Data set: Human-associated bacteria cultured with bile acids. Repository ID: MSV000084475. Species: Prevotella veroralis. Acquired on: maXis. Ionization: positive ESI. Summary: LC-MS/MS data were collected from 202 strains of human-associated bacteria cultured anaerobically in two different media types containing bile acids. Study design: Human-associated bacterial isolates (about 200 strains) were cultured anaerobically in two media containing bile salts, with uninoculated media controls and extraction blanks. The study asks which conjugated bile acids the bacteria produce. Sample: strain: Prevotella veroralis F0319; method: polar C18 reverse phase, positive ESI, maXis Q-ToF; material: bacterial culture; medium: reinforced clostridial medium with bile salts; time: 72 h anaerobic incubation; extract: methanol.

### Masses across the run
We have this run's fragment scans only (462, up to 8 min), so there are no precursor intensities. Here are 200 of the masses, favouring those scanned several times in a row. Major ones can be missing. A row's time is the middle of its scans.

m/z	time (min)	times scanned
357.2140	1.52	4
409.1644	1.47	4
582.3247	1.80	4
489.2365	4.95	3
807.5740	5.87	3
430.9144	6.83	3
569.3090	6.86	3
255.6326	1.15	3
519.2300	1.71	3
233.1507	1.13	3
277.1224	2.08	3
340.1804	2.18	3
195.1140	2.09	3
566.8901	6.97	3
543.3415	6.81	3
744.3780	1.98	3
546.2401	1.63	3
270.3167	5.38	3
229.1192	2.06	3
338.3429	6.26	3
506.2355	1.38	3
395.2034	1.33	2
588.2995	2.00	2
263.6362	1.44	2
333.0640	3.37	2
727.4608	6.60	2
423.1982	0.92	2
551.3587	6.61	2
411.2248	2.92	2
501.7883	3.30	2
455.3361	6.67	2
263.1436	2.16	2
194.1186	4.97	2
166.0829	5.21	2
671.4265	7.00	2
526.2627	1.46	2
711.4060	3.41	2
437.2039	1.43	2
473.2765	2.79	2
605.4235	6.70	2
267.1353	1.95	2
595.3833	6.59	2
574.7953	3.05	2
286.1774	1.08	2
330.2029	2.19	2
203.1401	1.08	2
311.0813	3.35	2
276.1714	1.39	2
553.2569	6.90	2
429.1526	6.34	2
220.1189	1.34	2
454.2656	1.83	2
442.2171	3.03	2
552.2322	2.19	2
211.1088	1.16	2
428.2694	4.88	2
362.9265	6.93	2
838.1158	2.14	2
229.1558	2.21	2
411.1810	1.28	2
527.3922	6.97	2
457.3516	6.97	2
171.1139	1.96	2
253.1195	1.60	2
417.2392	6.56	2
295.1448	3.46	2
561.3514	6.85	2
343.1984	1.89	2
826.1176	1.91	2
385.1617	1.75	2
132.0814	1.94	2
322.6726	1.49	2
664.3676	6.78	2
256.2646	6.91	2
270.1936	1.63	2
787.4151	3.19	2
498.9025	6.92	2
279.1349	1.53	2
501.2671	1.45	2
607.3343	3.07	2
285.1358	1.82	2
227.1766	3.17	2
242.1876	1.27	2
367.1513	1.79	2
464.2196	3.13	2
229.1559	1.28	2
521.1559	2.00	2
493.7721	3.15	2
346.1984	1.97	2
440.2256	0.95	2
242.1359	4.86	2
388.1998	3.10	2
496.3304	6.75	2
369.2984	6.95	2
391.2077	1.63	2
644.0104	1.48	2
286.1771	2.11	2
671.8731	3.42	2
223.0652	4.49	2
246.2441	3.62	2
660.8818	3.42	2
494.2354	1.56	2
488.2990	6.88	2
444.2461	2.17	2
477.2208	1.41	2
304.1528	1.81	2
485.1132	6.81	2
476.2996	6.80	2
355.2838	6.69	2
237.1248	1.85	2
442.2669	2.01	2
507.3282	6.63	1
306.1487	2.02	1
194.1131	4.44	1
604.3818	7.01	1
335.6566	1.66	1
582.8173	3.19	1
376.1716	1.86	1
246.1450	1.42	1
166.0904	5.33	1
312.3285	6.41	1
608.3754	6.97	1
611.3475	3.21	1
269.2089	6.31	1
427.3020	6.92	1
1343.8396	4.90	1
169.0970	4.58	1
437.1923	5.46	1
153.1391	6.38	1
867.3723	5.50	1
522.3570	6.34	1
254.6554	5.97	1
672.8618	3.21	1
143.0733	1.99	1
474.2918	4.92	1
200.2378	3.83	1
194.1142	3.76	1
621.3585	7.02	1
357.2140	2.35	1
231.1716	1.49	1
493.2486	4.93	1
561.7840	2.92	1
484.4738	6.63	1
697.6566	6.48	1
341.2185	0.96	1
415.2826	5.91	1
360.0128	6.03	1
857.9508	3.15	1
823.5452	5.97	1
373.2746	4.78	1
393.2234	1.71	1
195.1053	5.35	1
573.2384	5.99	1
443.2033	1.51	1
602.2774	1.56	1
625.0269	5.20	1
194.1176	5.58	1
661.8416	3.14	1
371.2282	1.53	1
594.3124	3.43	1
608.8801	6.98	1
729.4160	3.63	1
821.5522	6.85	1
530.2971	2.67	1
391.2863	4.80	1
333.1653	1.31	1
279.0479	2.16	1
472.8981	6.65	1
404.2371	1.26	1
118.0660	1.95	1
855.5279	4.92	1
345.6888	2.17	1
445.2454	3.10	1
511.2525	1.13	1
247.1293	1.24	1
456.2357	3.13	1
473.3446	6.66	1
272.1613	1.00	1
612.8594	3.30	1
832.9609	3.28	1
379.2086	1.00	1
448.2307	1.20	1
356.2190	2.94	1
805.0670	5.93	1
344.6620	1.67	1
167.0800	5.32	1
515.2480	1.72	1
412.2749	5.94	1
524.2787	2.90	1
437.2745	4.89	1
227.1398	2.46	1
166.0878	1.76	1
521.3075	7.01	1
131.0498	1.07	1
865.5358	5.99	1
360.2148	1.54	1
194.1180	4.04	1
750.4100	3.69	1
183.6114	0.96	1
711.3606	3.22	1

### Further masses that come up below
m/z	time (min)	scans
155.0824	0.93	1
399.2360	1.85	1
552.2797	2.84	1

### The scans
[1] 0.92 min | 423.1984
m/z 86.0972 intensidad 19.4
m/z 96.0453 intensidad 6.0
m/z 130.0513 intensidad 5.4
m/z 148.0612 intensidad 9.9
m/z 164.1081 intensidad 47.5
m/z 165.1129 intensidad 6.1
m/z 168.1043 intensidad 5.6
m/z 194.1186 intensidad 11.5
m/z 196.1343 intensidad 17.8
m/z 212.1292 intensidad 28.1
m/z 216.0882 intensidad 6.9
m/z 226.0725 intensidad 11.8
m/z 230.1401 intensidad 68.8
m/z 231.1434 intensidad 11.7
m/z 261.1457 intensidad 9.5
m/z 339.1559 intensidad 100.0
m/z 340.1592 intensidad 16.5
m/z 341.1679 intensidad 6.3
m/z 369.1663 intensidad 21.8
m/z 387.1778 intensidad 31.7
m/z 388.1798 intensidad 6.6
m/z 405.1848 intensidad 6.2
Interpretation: Likely formula C17H30N2O10 ([M+H]+, ion C17H31N2O10+). Confidence 0.94. Class: Carboxylic acids and derivatives.
Structure candidates for C17H30N2O10 [M+H]+, most likely first:
- N-Fructosyl isoleucylglutamate, CCC(C)C(NCC1(O)OCC(O)C(O)C1O)C(=O)NC(CCC(=O)O)C(=O)O: 0.14
- CC(C)CC(NCC(=O)C(O)C(O)C(O)CO)C(=O)NC(CCC(=O)O)C(=O)O (in silico): 0.10
- not listed: 0.76

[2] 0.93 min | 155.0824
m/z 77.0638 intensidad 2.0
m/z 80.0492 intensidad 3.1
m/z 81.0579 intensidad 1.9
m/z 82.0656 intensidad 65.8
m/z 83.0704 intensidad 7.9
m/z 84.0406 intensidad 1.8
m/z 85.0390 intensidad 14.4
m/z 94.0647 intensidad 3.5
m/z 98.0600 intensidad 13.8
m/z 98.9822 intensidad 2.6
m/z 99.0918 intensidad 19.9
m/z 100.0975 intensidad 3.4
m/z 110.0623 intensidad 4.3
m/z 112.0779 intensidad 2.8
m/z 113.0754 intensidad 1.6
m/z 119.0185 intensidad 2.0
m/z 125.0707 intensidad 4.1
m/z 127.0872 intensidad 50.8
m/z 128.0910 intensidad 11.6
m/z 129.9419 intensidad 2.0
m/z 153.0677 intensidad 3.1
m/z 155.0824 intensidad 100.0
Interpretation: Mass differences fit CO to 127.0872. [M+H]+ of C7H10N2O2; probably Cyclo-prolylglycine, O=C1NCC(=O)N2CCCC12 or a near isomer. Confidence 0.80. Class: Carboxylic acids and derivatives.

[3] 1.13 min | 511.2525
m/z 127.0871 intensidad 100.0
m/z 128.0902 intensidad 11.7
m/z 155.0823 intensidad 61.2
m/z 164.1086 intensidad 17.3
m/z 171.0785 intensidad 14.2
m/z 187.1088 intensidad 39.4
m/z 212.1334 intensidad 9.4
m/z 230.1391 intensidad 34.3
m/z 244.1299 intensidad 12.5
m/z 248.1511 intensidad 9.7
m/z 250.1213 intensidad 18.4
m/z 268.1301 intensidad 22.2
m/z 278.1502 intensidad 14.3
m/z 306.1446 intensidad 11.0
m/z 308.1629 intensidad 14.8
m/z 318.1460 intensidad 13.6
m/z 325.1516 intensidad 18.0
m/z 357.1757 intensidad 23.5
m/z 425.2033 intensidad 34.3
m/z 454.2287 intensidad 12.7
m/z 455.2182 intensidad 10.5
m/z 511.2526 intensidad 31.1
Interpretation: Assigned product ions: 425.2033 C19H29N4O7+, 357.1757 C15H25N4O6+, 268.1301 C12H18N3O4+, 187.1088 C8H15N2O3+, 155.0823 C7H11N2O2+, 127.0871 C6H11N2O+. Tentatively CC(NC(=O)C1CCCN1C(=O)CNC(=O)C1CC(O)CN1C(=O)C1CCCN1C(=O)CN)C(=O)O or a related isomer (C22H34N6O8, [M+H]+). Confidence 0.68.

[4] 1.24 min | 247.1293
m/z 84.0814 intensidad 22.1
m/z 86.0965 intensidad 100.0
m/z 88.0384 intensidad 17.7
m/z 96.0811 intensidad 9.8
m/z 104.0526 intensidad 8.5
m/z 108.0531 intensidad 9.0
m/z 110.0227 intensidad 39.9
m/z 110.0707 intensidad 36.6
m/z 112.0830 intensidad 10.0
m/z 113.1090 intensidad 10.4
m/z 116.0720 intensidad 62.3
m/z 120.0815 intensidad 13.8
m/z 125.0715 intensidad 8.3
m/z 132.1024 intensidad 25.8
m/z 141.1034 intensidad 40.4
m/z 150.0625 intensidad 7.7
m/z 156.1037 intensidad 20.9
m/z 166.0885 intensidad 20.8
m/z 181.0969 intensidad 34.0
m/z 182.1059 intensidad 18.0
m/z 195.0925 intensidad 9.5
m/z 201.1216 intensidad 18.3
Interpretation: Tentatively aspartylleucine, CC(C)CC(NC(=O)C(N)CC(=O)O)C(=O)O or a related isomer (C10H18N2O5, [M+H]+). Confidence 0.55. Class: Carboxylic acids and derivatives.

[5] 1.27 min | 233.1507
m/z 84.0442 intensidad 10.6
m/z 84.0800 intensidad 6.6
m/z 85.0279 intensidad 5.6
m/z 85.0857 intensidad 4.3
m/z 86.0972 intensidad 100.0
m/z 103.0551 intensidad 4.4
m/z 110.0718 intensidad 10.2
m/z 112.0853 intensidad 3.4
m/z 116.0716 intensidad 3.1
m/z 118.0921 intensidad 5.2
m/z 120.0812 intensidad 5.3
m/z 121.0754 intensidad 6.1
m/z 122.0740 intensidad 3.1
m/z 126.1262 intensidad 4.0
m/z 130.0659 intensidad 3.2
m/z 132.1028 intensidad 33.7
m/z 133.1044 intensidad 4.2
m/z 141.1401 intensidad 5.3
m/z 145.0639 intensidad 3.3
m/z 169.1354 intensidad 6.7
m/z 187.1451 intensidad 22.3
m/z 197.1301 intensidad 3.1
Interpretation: Likely formula C10H20N2O4 ([M+H]+, ion C10H21N2O4+). Confidence 0.92. Class: Carboxylic acids and derivatives.
Structure candidates for C10H20N2O4 [M+H]+, most likely first:
- Threonylleucine, CC(C)CC(NC(=O)C(N)C(C)O)C(=O)O: 0.06
- Thr-Ile, CCC(C)C(NC(=O)C(N)C(C)O)C(=O)O: 0.04
- not listed: 0.90

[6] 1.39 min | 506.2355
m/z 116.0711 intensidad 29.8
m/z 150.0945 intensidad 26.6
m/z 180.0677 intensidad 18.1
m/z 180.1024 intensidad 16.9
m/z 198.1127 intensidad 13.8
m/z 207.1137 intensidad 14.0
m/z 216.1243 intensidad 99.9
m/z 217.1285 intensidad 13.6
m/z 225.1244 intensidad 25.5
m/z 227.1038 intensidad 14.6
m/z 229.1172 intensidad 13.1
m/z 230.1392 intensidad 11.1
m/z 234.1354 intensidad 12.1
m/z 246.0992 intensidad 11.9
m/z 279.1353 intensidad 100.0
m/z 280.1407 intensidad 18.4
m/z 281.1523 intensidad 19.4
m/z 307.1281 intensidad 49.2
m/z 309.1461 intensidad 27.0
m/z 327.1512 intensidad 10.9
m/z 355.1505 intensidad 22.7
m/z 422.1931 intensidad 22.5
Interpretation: Likely formula C21H35N3O11 ([M+H]+, ion C21H36N3O11+). Confidence 0.76.
Structure candidates for C21H35N3O11 [M+H]+, most likely first:
- CC(C)C(NCC(=O)C(O)C(O)C(O)CO)C(=O)NC(CCC(=O)O)C(=O)N1CCCC1C(=O)O (in silico): 0.13
- not listed: 0.87

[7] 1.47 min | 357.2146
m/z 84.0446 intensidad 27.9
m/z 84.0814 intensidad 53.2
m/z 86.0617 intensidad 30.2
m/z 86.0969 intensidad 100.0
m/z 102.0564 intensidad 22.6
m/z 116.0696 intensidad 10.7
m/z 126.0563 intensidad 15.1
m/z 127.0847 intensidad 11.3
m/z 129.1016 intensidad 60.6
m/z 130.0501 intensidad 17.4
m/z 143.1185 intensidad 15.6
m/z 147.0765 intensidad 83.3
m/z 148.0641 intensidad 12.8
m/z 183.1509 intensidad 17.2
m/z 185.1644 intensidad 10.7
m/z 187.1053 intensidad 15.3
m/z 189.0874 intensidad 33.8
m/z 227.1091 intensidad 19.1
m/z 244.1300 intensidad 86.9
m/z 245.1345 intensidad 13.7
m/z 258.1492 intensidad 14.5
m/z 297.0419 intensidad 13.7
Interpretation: Assigned ions: 244.1300 C10H18N3O4+, 189.0874 C7H13N2O4+, 147.0765 C5H11N2O3+, 129.1016 C6H13N2O+, 86.0969 C5H12N+, 84.0814 C5H10N+. Likely formula C16H28N4O5 ([M+H]+, ion C16H29N4O5+). Confidence 0.96.
Structure candidates for C16H28N4O5 [M+H]+, most likely first:
- Leu-Pro-Gln, CC(C)CC(N)C(=O)N1CCCC1C(=O)NC(CCC(N)=O)C(=O)O: 0.19
- Ile-Pro-Gln, CCC(C)C(N)C(=O)N1CCCC1C(=O)NC(CCC(N)=O)C(=O)O: 0.15
- not listed: 0.66

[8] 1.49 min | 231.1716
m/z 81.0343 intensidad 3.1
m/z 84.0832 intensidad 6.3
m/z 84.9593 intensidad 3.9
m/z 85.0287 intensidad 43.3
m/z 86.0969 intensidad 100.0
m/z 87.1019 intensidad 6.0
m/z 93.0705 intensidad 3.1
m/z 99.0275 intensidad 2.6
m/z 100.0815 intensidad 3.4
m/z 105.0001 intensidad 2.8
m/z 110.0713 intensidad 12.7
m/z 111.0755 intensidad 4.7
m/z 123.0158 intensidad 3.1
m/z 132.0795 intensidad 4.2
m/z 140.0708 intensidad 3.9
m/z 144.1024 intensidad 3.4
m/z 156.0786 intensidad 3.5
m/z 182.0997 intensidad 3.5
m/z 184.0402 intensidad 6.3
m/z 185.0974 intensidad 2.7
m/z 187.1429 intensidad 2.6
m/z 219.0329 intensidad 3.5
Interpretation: Assigned ions: 86.0969 C5H12N+, 85.0287 C4H5O2+. Tentatively ValylIsoleucine, CCC(C)C(NC(=O)C(N)C(C)C)C(=O)O or a related isomer (C11H22N2O3, [M+H]+). Confidence 0.58. Class: Carboxylic acids and derivatives.

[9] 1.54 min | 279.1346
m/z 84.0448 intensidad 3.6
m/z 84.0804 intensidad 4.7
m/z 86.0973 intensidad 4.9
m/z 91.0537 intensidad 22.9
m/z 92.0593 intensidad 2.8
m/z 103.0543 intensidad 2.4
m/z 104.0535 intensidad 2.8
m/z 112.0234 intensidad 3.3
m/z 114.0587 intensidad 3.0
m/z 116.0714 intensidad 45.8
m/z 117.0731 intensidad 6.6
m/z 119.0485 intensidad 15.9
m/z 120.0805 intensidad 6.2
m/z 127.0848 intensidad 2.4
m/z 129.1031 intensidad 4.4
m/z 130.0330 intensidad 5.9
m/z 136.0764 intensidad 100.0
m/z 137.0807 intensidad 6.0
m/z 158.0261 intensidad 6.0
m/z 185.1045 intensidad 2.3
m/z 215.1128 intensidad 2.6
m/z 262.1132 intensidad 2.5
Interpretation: Diagnostic: 136.0764 tyrosine immonium, 91.0537 benzyl/tropylium. Level 3: C14H18N2O4 | [M+H]+ | tyrosyl-proline or isomer | NC(Cc1ccc(O)cc1)C(=O)N1CCCC1C(=O)O. Class: Organic acids and derivatives > Carboxylic acids and derivatives.

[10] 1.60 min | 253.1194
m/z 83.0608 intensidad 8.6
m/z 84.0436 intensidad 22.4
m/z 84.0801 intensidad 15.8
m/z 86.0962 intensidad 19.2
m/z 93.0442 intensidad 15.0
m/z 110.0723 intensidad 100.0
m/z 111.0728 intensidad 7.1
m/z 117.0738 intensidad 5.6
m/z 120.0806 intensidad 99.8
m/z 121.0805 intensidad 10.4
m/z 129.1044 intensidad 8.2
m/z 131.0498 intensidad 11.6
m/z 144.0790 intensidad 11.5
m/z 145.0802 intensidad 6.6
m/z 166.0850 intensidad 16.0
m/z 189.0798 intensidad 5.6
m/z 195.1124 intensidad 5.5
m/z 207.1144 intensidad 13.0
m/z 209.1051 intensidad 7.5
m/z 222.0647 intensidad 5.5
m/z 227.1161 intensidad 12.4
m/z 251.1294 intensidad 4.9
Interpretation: Mass differences fit CH2O2 to 207.1144. Assigned ions: 120.0806 C8H10N+, 86.0962 C5H12N+, 84.0801 C5H10N+, 84.0436 C4H6NO+. [M+H]+ of C12H16N2O4; probably Ser-phe, NC(CO)C(=O)NC(Cc1ccccc1)C(=O)O or a near isomer. Confidence 0.71. Class: Carboxylic acids and derivatives.
Structure candidates for C12H16N2O4 [M+H]+, most likely first:
- Ser-phe, NC(CO)C(=O)NC(Cc1ccccc1)C(=O)O: 0.28
- H-Phe-Ser-OH, NC(Cc1ccccc1)C(=O)NC(CO)C(=O)O: 0.05
- not listed: 0.67

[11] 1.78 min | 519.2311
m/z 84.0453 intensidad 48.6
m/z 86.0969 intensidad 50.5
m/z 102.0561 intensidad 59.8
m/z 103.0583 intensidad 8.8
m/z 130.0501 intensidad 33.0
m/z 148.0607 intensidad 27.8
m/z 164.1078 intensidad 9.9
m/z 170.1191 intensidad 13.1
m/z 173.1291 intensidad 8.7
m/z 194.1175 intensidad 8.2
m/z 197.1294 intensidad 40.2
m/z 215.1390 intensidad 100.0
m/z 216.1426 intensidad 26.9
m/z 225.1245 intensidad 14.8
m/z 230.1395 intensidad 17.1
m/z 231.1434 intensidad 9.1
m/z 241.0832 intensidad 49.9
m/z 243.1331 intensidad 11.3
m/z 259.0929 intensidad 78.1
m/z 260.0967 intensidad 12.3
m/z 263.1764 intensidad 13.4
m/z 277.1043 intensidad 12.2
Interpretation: Likely formula C21H34N4O11 ([M+H]+, ion C21H35N4O11+). Confidence 0.96. Class: Polypeptides.
Structure candidates for C21H34N4O11 [M+H]+, most likely first:
- CC(C)CC(NC(=O)C(N)CCC(=O)O)C(=O)NC(CCC(=O)O)C(=O)NC(CCC(=O)O)C(=O)O (in silico): 0.15
- not listed: 0.85

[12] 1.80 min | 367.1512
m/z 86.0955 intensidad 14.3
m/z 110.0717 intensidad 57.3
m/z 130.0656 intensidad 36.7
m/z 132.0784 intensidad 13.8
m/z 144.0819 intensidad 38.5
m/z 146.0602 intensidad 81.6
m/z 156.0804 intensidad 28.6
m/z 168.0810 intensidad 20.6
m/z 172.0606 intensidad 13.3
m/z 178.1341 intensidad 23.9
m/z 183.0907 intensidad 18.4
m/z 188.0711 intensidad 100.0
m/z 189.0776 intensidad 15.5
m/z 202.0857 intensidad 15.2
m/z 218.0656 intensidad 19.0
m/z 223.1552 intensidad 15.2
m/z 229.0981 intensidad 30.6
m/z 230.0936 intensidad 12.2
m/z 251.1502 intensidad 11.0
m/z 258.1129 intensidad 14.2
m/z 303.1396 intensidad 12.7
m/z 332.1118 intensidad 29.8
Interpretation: Peaks explained: 332.1118 C17H18NO6+, 229.0981 C13H13N2O2+, 188.0711 C11H10NO2+, 156.0804 C11H10N+, 146.0602 C9H8NO+, 130.0656 C9H8N+. Formula C17H22N2O7, ion [M+H]+. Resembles 1-beta-D-Glucopyranosyl-L-tryptophan (NC(Cc1cn(C2OC(CO)C(O)C(O)C2O)c2ccccc12)C(=O)O) but not peak for peak; possibly an isomer. Belongs to Nucleosides, nucleotides, and analogues / Nucleoside and nucleotide analogues.

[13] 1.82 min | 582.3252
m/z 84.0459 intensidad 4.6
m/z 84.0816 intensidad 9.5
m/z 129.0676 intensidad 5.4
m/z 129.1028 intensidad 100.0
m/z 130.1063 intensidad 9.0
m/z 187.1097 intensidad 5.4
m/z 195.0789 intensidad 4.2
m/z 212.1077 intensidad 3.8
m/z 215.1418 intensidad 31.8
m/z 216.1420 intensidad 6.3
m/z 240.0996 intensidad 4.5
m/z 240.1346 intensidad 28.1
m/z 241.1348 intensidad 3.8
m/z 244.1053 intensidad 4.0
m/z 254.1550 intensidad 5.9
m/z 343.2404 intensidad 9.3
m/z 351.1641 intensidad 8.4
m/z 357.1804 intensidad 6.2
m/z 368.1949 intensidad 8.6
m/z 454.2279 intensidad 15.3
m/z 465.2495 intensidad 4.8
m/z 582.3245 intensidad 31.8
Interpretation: Likely formula C26H43N7O8 ([M+H]+, ion C26H44N7O8+). Confidence 0.95. Class: Polypeptides.

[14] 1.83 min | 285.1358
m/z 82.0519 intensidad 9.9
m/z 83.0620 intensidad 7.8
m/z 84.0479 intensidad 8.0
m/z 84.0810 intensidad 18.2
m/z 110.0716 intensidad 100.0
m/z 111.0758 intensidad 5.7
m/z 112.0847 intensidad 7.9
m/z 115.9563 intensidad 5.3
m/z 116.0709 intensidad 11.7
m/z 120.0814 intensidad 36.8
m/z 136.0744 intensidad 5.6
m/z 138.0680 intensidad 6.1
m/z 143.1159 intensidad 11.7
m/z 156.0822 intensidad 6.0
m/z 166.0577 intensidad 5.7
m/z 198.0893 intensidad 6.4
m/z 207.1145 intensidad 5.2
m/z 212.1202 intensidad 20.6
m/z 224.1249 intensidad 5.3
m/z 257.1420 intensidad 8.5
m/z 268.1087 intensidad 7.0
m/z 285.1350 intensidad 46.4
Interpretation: Assigned ions: 268.1087 C15H14N3O2+, 120.0814 C8H10N+, 116.0709 C5H10NO2+, 110.0716 C5H8N3+, 84.0810 C5H10N+. Tentatively CYCLO(-HIS-PHE), O=C1NC(Cc2cnc[nH]2)C(=O)NC1Cc1ccccc1 or a related isomer (C15H16N4O2, [M+H]+). Confidence 0.59. Class: Carboxylic acids and derivatives.

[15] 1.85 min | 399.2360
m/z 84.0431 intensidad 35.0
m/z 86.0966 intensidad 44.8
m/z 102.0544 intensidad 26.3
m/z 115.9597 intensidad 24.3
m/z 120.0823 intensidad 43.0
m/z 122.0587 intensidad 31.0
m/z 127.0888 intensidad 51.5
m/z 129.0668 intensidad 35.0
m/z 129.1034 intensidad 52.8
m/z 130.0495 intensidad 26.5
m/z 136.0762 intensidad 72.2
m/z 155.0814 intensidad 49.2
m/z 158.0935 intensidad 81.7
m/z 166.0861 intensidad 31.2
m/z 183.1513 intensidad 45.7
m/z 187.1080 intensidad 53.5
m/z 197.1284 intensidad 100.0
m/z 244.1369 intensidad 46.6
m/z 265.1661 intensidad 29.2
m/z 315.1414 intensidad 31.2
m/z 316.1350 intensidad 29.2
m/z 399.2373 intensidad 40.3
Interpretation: Tentatively Pyroglutamylisoleucylarginine, CCC(C)C(NC(=O)C1CCC(=O)N1)C(=O)NC(CCCN=C(N)N)C(=O)O or a related isomer (C17H30N6O5, [M+H]+). This scan alone may not settle the call. Confidence 0.54.
Structure candidates for C17H30N6O5 [M+H]+, most likely first:
- Pyroglutamylisoleucylarginine, CCC(C)C(NC(=O)C1CCC(=O)N1)C(=O)NC(CCCN=C(N)N)C(=O)O: 0.11
- CC(C)CC(NC(=O)C1CCC(=O)N1)C(=O)NC(CCCN=C(N)N)C(=O)O: 0.06
- not listed: 0.83

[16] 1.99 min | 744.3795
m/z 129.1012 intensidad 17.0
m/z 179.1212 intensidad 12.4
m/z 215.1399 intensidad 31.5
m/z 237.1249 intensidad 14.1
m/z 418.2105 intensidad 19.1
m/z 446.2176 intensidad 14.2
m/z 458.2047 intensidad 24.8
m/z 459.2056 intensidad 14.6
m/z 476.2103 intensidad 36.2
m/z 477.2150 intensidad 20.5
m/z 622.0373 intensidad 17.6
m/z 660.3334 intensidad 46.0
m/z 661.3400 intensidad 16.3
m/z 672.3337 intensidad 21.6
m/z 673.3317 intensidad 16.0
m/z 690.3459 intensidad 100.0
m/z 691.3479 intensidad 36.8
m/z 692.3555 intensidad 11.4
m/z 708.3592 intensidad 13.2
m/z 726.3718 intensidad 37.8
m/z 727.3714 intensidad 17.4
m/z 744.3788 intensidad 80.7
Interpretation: Peaks explained: 726.3718 C42H45FN9O2+, 690.3459 C42H41FN9+, 660.3334 C40H43FN5O3+, 215.1399 C10H19N2O3+. C42H47FN9O3+ fits the precursor's mass; [M+H]+ of C42H46FN9O3. Structure not assigned.

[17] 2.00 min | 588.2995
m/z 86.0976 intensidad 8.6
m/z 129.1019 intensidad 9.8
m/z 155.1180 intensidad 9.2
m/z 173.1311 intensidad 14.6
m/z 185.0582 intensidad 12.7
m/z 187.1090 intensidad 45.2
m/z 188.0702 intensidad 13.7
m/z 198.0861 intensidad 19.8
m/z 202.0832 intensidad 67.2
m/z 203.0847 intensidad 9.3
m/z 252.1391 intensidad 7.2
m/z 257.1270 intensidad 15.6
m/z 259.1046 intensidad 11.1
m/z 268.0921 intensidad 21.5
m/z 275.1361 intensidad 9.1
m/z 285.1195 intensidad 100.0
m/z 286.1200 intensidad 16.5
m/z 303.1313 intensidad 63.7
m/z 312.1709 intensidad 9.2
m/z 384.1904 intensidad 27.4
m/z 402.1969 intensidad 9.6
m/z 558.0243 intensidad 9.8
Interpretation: Assigned ions: 384.1904 C21H26N3O4+, 268.0921 C11H14N3O5+, 188.0702 C11H10NO2+. Likely formula C24H41N7O10 ([M+H]+, ion C24H42N7O10+). Confidence 0.90. Class: Carboxylic acids and derivatives.

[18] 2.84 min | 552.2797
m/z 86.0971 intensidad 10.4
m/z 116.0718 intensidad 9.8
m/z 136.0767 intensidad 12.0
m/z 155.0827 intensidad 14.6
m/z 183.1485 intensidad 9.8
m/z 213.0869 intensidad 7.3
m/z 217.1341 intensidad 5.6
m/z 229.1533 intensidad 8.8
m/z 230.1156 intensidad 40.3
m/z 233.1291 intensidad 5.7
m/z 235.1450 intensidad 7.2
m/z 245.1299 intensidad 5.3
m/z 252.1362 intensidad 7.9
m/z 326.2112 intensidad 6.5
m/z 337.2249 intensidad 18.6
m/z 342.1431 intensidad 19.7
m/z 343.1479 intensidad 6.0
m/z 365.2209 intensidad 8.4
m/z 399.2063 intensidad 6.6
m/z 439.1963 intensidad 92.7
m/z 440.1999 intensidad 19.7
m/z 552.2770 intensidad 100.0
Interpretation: Assigned product ions: 252.1362 C15H19NNaO+, 230.1156 C12H17NNaO2+, 183.1485 C10H19N2O+, 86.0971 C5H12N+. Tentatively CCC(C)C(NC(=O)C1CCCN1C(=O)C(Cc1ccccc1)NC(=O)C1CCCN1C(=O)CN)C(=O)O or a related isomer (C27H39N5O6, [M+Na]+). Confidence 0.51.
Structure candidates for C27H39N5O6 [M+Na]+, most likely first:
- CCC(C)C(NC(=O)C1CCCN1C(=O)C(Cc1ccccc1)NC(=O)C1CCCN1C(=O)CN)C(=O)O: 0.11
- CC(C)CC(NC(=O)C1CCCN1C(=O)C(Cc1ccccc1)NC(=O)C1CCCN1C(=O)CN)C(=O)O: 0.05
- not listed: 0.84

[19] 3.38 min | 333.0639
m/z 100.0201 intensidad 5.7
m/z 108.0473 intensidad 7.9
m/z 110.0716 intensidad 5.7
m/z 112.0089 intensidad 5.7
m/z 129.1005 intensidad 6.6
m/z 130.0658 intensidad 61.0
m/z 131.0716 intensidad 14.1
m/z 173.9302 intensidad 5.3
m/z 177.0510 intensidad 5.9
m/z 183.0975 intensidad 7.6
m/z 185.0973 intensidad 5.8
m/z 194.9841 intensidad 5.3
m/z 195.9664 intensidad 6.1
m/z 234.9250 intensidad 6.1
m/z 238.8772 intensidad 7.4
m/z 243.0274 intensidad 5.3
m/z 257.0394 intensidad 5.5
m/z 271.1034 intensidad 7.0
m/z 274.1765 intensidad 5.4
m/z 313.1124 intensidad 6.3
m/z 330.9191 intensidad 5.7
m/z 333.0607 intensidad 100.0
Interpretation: [M+Na]+ of C12H14N4O4S; probably Sulfadimethoxine, COc1cc(NS(=O)(=O)c2ccc(N)cc2)nc(OC)n1 or a near isomer. Another ion of the same compound would help confirm this. Confidence 0.74.

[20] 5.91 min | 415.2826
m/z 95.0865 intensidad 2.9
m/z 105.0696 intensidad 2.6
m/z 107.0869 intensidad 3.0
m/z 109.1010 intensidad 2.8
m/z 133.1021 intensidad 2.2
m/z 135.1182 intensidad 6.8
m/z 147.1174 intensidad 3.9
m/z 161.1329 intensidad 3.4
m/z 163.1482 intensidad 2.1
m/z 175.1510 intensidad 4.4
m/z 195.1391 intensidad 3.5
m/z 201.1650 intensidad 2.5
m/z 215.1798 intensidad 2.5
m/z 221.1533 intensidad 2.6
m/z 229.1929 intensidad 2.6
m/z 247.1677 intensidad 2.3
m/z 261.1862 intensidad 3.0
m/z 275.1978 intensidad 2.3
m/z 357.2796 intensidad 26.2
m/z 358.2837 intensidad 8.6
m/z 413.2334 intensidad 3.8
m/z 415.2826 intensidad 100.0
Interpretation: [M+Na]+ of Deoxycholic acid (C24H40O4); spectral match. CC(CCC(=O)O)C1CCC2C3CCC4CC(O)CCC4(C)C3CC(O)C12C The spectrum does not separate it from ChenoDeoxyCholic acid (CC(CCC(=O)O)C1CCC2C3C(O)CC4CC(O)CCC4(C)C3CCC12C). Belongs to Lipids and lipid-like molecules / Steroids and steroid derivatives.

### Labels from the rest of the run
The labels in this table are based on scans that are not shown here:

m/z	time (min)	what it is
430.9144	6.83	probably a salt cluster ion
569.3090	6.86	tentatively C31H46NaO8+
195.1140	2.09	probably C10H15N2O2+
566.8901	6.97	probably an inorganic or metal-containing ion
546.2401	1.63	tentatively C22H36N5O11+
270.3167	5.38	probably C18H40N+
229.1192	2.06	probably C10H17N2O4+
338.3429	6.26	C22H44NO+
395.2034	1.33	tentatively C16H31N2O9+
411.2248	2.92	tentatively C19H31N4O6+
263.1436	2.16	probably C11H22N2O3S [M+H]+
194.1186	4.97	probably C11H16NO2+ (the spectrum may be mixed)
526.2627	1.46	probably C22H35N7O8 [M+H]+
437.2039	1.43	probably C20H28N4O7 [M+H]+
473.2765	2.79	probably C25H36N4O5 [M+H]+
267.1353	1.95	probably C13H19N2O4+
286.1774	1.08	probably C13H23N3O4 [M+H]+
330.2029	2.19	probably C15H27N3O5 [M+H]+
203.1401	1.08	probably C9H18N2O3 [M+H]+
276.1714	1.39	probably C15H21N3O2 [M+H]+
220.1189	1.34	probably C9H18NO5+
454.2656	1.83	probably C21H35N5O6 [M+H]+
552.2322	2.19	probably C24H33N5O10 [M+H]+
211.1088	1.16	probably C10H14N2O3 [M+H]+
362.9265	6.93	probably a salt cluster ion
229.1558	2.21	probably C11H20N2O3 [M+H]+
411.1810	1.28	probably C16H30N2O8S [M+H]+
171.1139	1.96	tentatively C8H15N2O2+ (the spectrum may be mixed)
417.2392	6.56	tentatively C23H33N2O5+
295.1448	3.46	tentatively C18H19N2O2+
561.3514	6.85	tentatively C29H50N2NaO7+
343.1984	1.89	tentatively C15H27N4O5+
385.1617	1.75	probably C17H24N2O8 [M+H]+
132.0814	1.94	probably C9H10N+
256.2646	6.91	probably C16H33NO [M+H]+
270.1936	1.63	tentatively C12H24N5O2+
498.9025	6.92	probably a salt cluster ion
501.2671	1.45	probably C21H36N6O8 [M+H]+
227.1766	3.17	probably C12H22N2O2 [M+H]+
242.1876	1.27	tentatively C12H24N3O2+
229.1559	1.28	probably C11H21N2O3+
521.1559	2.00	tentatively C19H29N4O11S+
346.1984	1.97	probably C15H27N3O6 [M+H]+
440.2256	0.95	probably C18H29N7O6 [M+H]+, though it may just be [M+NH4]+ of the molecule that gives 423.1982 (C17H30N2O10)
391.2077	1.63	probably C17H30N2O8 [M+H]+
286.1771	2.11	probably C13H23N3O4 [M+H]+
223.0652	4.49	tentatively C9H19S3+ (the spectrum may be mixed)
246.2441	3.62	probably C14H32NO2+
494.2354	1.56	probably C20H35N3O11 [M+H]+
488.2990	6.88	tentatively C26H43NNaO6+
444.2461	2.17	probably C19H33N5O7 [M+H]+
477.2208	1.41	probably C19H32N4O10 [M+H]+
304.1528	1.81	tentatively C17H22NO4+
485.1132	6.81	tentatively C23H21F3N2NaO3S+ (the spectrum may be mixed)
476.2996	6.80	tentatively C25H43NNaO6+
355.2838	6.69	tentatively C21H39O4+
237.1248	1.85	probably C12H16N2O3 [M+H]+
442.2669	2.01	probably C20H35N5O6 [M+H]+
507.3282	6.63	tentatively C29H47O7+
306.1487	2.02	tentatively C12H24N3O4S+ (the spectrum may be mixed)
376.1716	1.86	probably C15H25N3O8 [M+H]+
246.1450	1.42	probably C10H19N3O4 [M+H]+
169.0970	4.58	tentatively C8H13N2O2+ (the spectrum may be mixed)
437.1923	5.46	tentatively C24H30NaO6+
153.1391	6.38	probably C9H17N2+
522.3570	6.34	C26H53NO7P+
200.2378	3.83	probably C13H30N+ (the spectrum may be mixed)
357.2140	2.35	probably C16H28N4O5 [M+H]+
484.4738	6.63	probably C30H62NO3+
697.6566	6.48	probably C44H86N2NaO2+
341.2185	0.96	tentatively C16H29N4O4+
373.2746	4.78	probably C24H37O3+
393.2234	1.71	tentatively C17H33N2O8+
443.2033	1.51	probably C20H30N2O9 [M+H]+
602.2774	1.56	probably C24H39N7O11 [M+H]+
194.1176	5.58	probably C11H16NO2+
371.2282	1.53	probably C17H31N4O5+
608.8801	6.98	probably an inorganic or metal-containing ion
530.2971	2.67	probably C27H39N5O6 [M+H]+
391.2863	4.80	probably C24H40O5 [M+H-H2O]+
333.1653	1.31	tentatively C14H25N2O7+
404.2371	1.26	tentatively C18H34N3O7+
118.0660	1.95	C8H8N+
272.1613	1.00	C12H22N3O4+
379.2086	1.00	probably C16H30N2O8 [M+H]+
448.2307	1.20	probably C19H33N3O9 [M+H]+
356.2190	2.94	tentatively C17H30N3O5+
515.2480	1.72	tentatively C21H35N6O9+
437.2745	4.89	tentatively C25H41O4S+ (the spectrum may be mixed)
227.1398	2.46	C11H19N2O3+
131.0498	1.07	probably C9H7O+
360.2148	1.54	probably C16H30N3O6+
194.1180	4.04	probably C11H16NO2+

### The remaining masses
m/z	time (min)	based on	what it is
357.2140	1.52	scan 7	probably C16H28N4O5 [M+H]+
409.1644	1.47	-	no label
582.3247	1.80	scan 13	probably C26H43N7O8 [M+H]+
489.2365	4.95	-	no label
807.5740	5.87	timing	probably [2M+Na]+ of the molecule that gives 415.2826 (putatively Deoxycholic acid or an isomer)
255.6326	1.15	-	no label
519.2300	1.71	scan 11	probably C21H34N4O11 [M+H]+
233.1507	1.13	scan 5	probably C10H20N2O4 [M+H]+
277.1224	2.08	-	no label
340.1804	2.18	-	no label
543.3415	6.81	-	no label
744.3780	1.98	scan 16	probably C42H46FN9O3 [M+H]+
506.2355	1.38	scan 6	probably C21H35N3O11 [M+H]+
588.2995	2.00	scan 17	probably C24H41N7O10 [M+H]+
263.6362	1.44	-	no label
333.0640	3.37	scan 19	likely Sulfadimethoxine or an isomer, C12H14N4O4S [M+Na]+, often an added standard
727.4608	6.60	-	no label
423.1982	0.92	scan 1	probably C17H30N2O10 [M+H]+
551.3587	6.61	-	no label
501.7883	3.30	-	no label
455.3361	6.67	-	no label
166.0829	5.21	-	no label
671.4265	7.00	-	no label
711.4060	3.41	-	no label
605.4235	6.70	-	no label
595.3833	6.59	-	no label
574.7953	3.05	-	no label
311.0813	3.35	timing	probably [M+H]+ of the molecule that gives 333.0640 (likely Sulfadimethoxine or an isomer), often an added standard
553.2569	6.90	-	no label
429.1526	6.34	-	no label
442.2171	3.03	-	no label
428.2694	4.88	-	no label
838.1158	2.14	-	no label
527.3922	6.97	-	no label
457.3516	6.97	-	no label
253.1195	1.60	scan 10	likely Ser-phe or an isomer, C12H16N2O4 [M+H]+
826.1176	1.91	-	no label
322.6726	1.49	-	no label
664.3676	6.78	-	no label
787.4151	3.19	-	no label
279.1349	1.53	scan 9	tentatively tyrosyl-proline or an isomer, C14H18N2O4 [M+H]+
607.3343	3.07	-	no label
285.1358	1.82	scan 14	tentatively CYCLO(-HIS-PHE) or an isomer, C15H16N4O2 [M+H]+
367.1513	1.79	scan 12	tentatively 1-beta-D-Glucopyranosyl-L-tryptophan or an isomer, C17H22N2O7 [M+H]+
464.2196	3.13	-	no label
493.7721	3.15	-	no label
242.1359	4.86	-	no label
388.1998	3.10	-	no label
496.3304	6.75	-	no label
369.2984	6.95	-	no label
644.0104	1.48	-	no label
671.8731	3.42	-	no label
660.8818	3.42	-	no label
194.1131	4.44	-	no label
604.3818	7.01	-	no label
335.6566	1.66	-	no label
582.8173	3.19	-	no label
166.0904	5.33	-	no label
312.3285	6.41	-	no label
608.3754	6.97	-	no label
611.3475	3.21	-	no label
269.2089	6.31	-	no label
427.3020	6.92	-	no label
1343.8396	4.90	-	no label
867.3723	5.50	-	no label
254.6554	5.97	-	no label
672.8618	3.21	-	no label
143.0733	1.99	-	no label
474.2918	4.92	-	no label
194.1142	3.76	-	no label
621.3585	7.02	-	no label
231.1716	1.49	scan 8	tentatively ValylIsoleucine or an isomer, C11H22N2O3 [M+H]+
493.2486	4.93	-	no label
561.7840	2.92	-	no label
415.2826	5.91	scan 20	putatively Deoxycholic acid or an isomer, C24H40O4 [M+Na]+
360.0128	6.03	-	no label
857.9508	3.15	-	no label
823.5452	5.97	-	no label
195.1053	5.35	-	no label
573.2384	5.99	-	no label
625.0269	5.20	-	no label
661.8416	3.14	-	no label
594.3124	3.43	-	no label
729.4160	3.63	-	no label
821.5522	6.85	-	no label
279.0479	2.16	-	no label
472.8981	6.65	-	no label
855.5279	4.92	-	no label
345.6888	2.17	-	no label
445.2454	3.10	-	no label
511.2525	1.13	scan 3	tentatively CC(NC(=O)C1CCCN1C(=O)CNC(=O)C1CC(O)CN1C(=O)C1CCCN1C(=O)CN)C(=O)O or an isomer, C22H34N6O8 [M+H]+
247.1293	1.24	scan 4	tentatively aspartylleucine or an isomer, C10H18N2O5 [M+H]+
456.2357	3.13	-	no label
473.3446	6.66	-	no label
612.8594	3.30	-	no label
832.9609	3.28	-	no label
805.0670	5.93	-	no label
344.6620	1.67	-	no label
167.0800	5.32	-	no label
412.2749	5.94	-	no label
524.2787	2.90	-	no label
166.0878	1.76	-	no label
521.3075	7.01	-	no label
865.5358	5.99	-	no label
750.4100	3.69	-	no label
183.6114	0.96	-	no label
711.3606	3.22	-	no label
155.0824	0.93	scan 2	likely Cyclo-prolylglycine or an isomer, C7H10N2O2 [M+H]+
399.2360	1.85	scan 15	tentatively Pyroglutamylisoleucylarginine or an isomer, C17H30N6O5 [M+H]+
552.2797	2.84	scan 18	tentatively CCC(C)C(NC(=O)C1CCCN1C(=O)C(Cc1ccccc1)NC(=O)C1CCCN1C(=O)CN)C(=O)O or an isomer, C27H39N5O6 [M+Na]+

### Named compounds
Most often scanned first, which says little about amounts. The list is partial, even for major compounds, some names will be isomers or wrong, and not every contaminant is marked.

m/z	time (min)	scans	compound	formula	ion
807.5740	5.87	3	putatively Deoxycholic acid or an isomer	C24H40O4	probably [2M+Na]+
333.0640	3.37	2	likely Sulfadimethoxine or an isomer, often an added standard	C12H14N4O4S	[M+Na]+
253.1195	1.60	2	likely Ser-phe or an isomer	C12H16N2O4	[M+H]+
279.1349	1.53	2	tentatively tyrosyl-proline or an isomer	C14H18N2O4	[M+H]+
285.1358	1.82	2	tentatively CYCLO(-HIS-PHE) or an isomer	C15H16N4O2	[M+H]+
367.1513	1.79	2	tentatively 1-beta-D-Glucopyranosyl-L-tryptophan or an isomer	C17H22N2O7	[M+H]+
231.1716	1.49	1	tentatively ValylIsoleucine or an isomer	C11H22N2O3	[M+H]+
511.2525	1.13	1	tentatively CC(NC(=O)C1CCCN1C(=O)CNC(=O)C1CC(O)CN1C(=O)C1CCCN1C(=O)CN)C(=O)O or an isomer	C22H34N6O8	[M+H]+
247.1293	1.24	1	tentatively aspartylleucine or an isomer	C10H18N2O5	[M+H]+
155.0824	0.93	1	likely Cyclo-prolylglycine or an isomer	C7H10N2O2	[M+H]+
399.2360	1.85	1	tentatively Pyroglutamylisoleucylarginine or an isomer	C17H30N6O5	[M+H]+
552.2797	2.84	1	tentatively CCC(C)C(NC(=O)C1CCCN1C(=O)C(Cc1ccccc1)NC(=O)C1CCCN1C(=O)CN)C(=O)O or an isomer	C27H39N5O6	[M+Na]+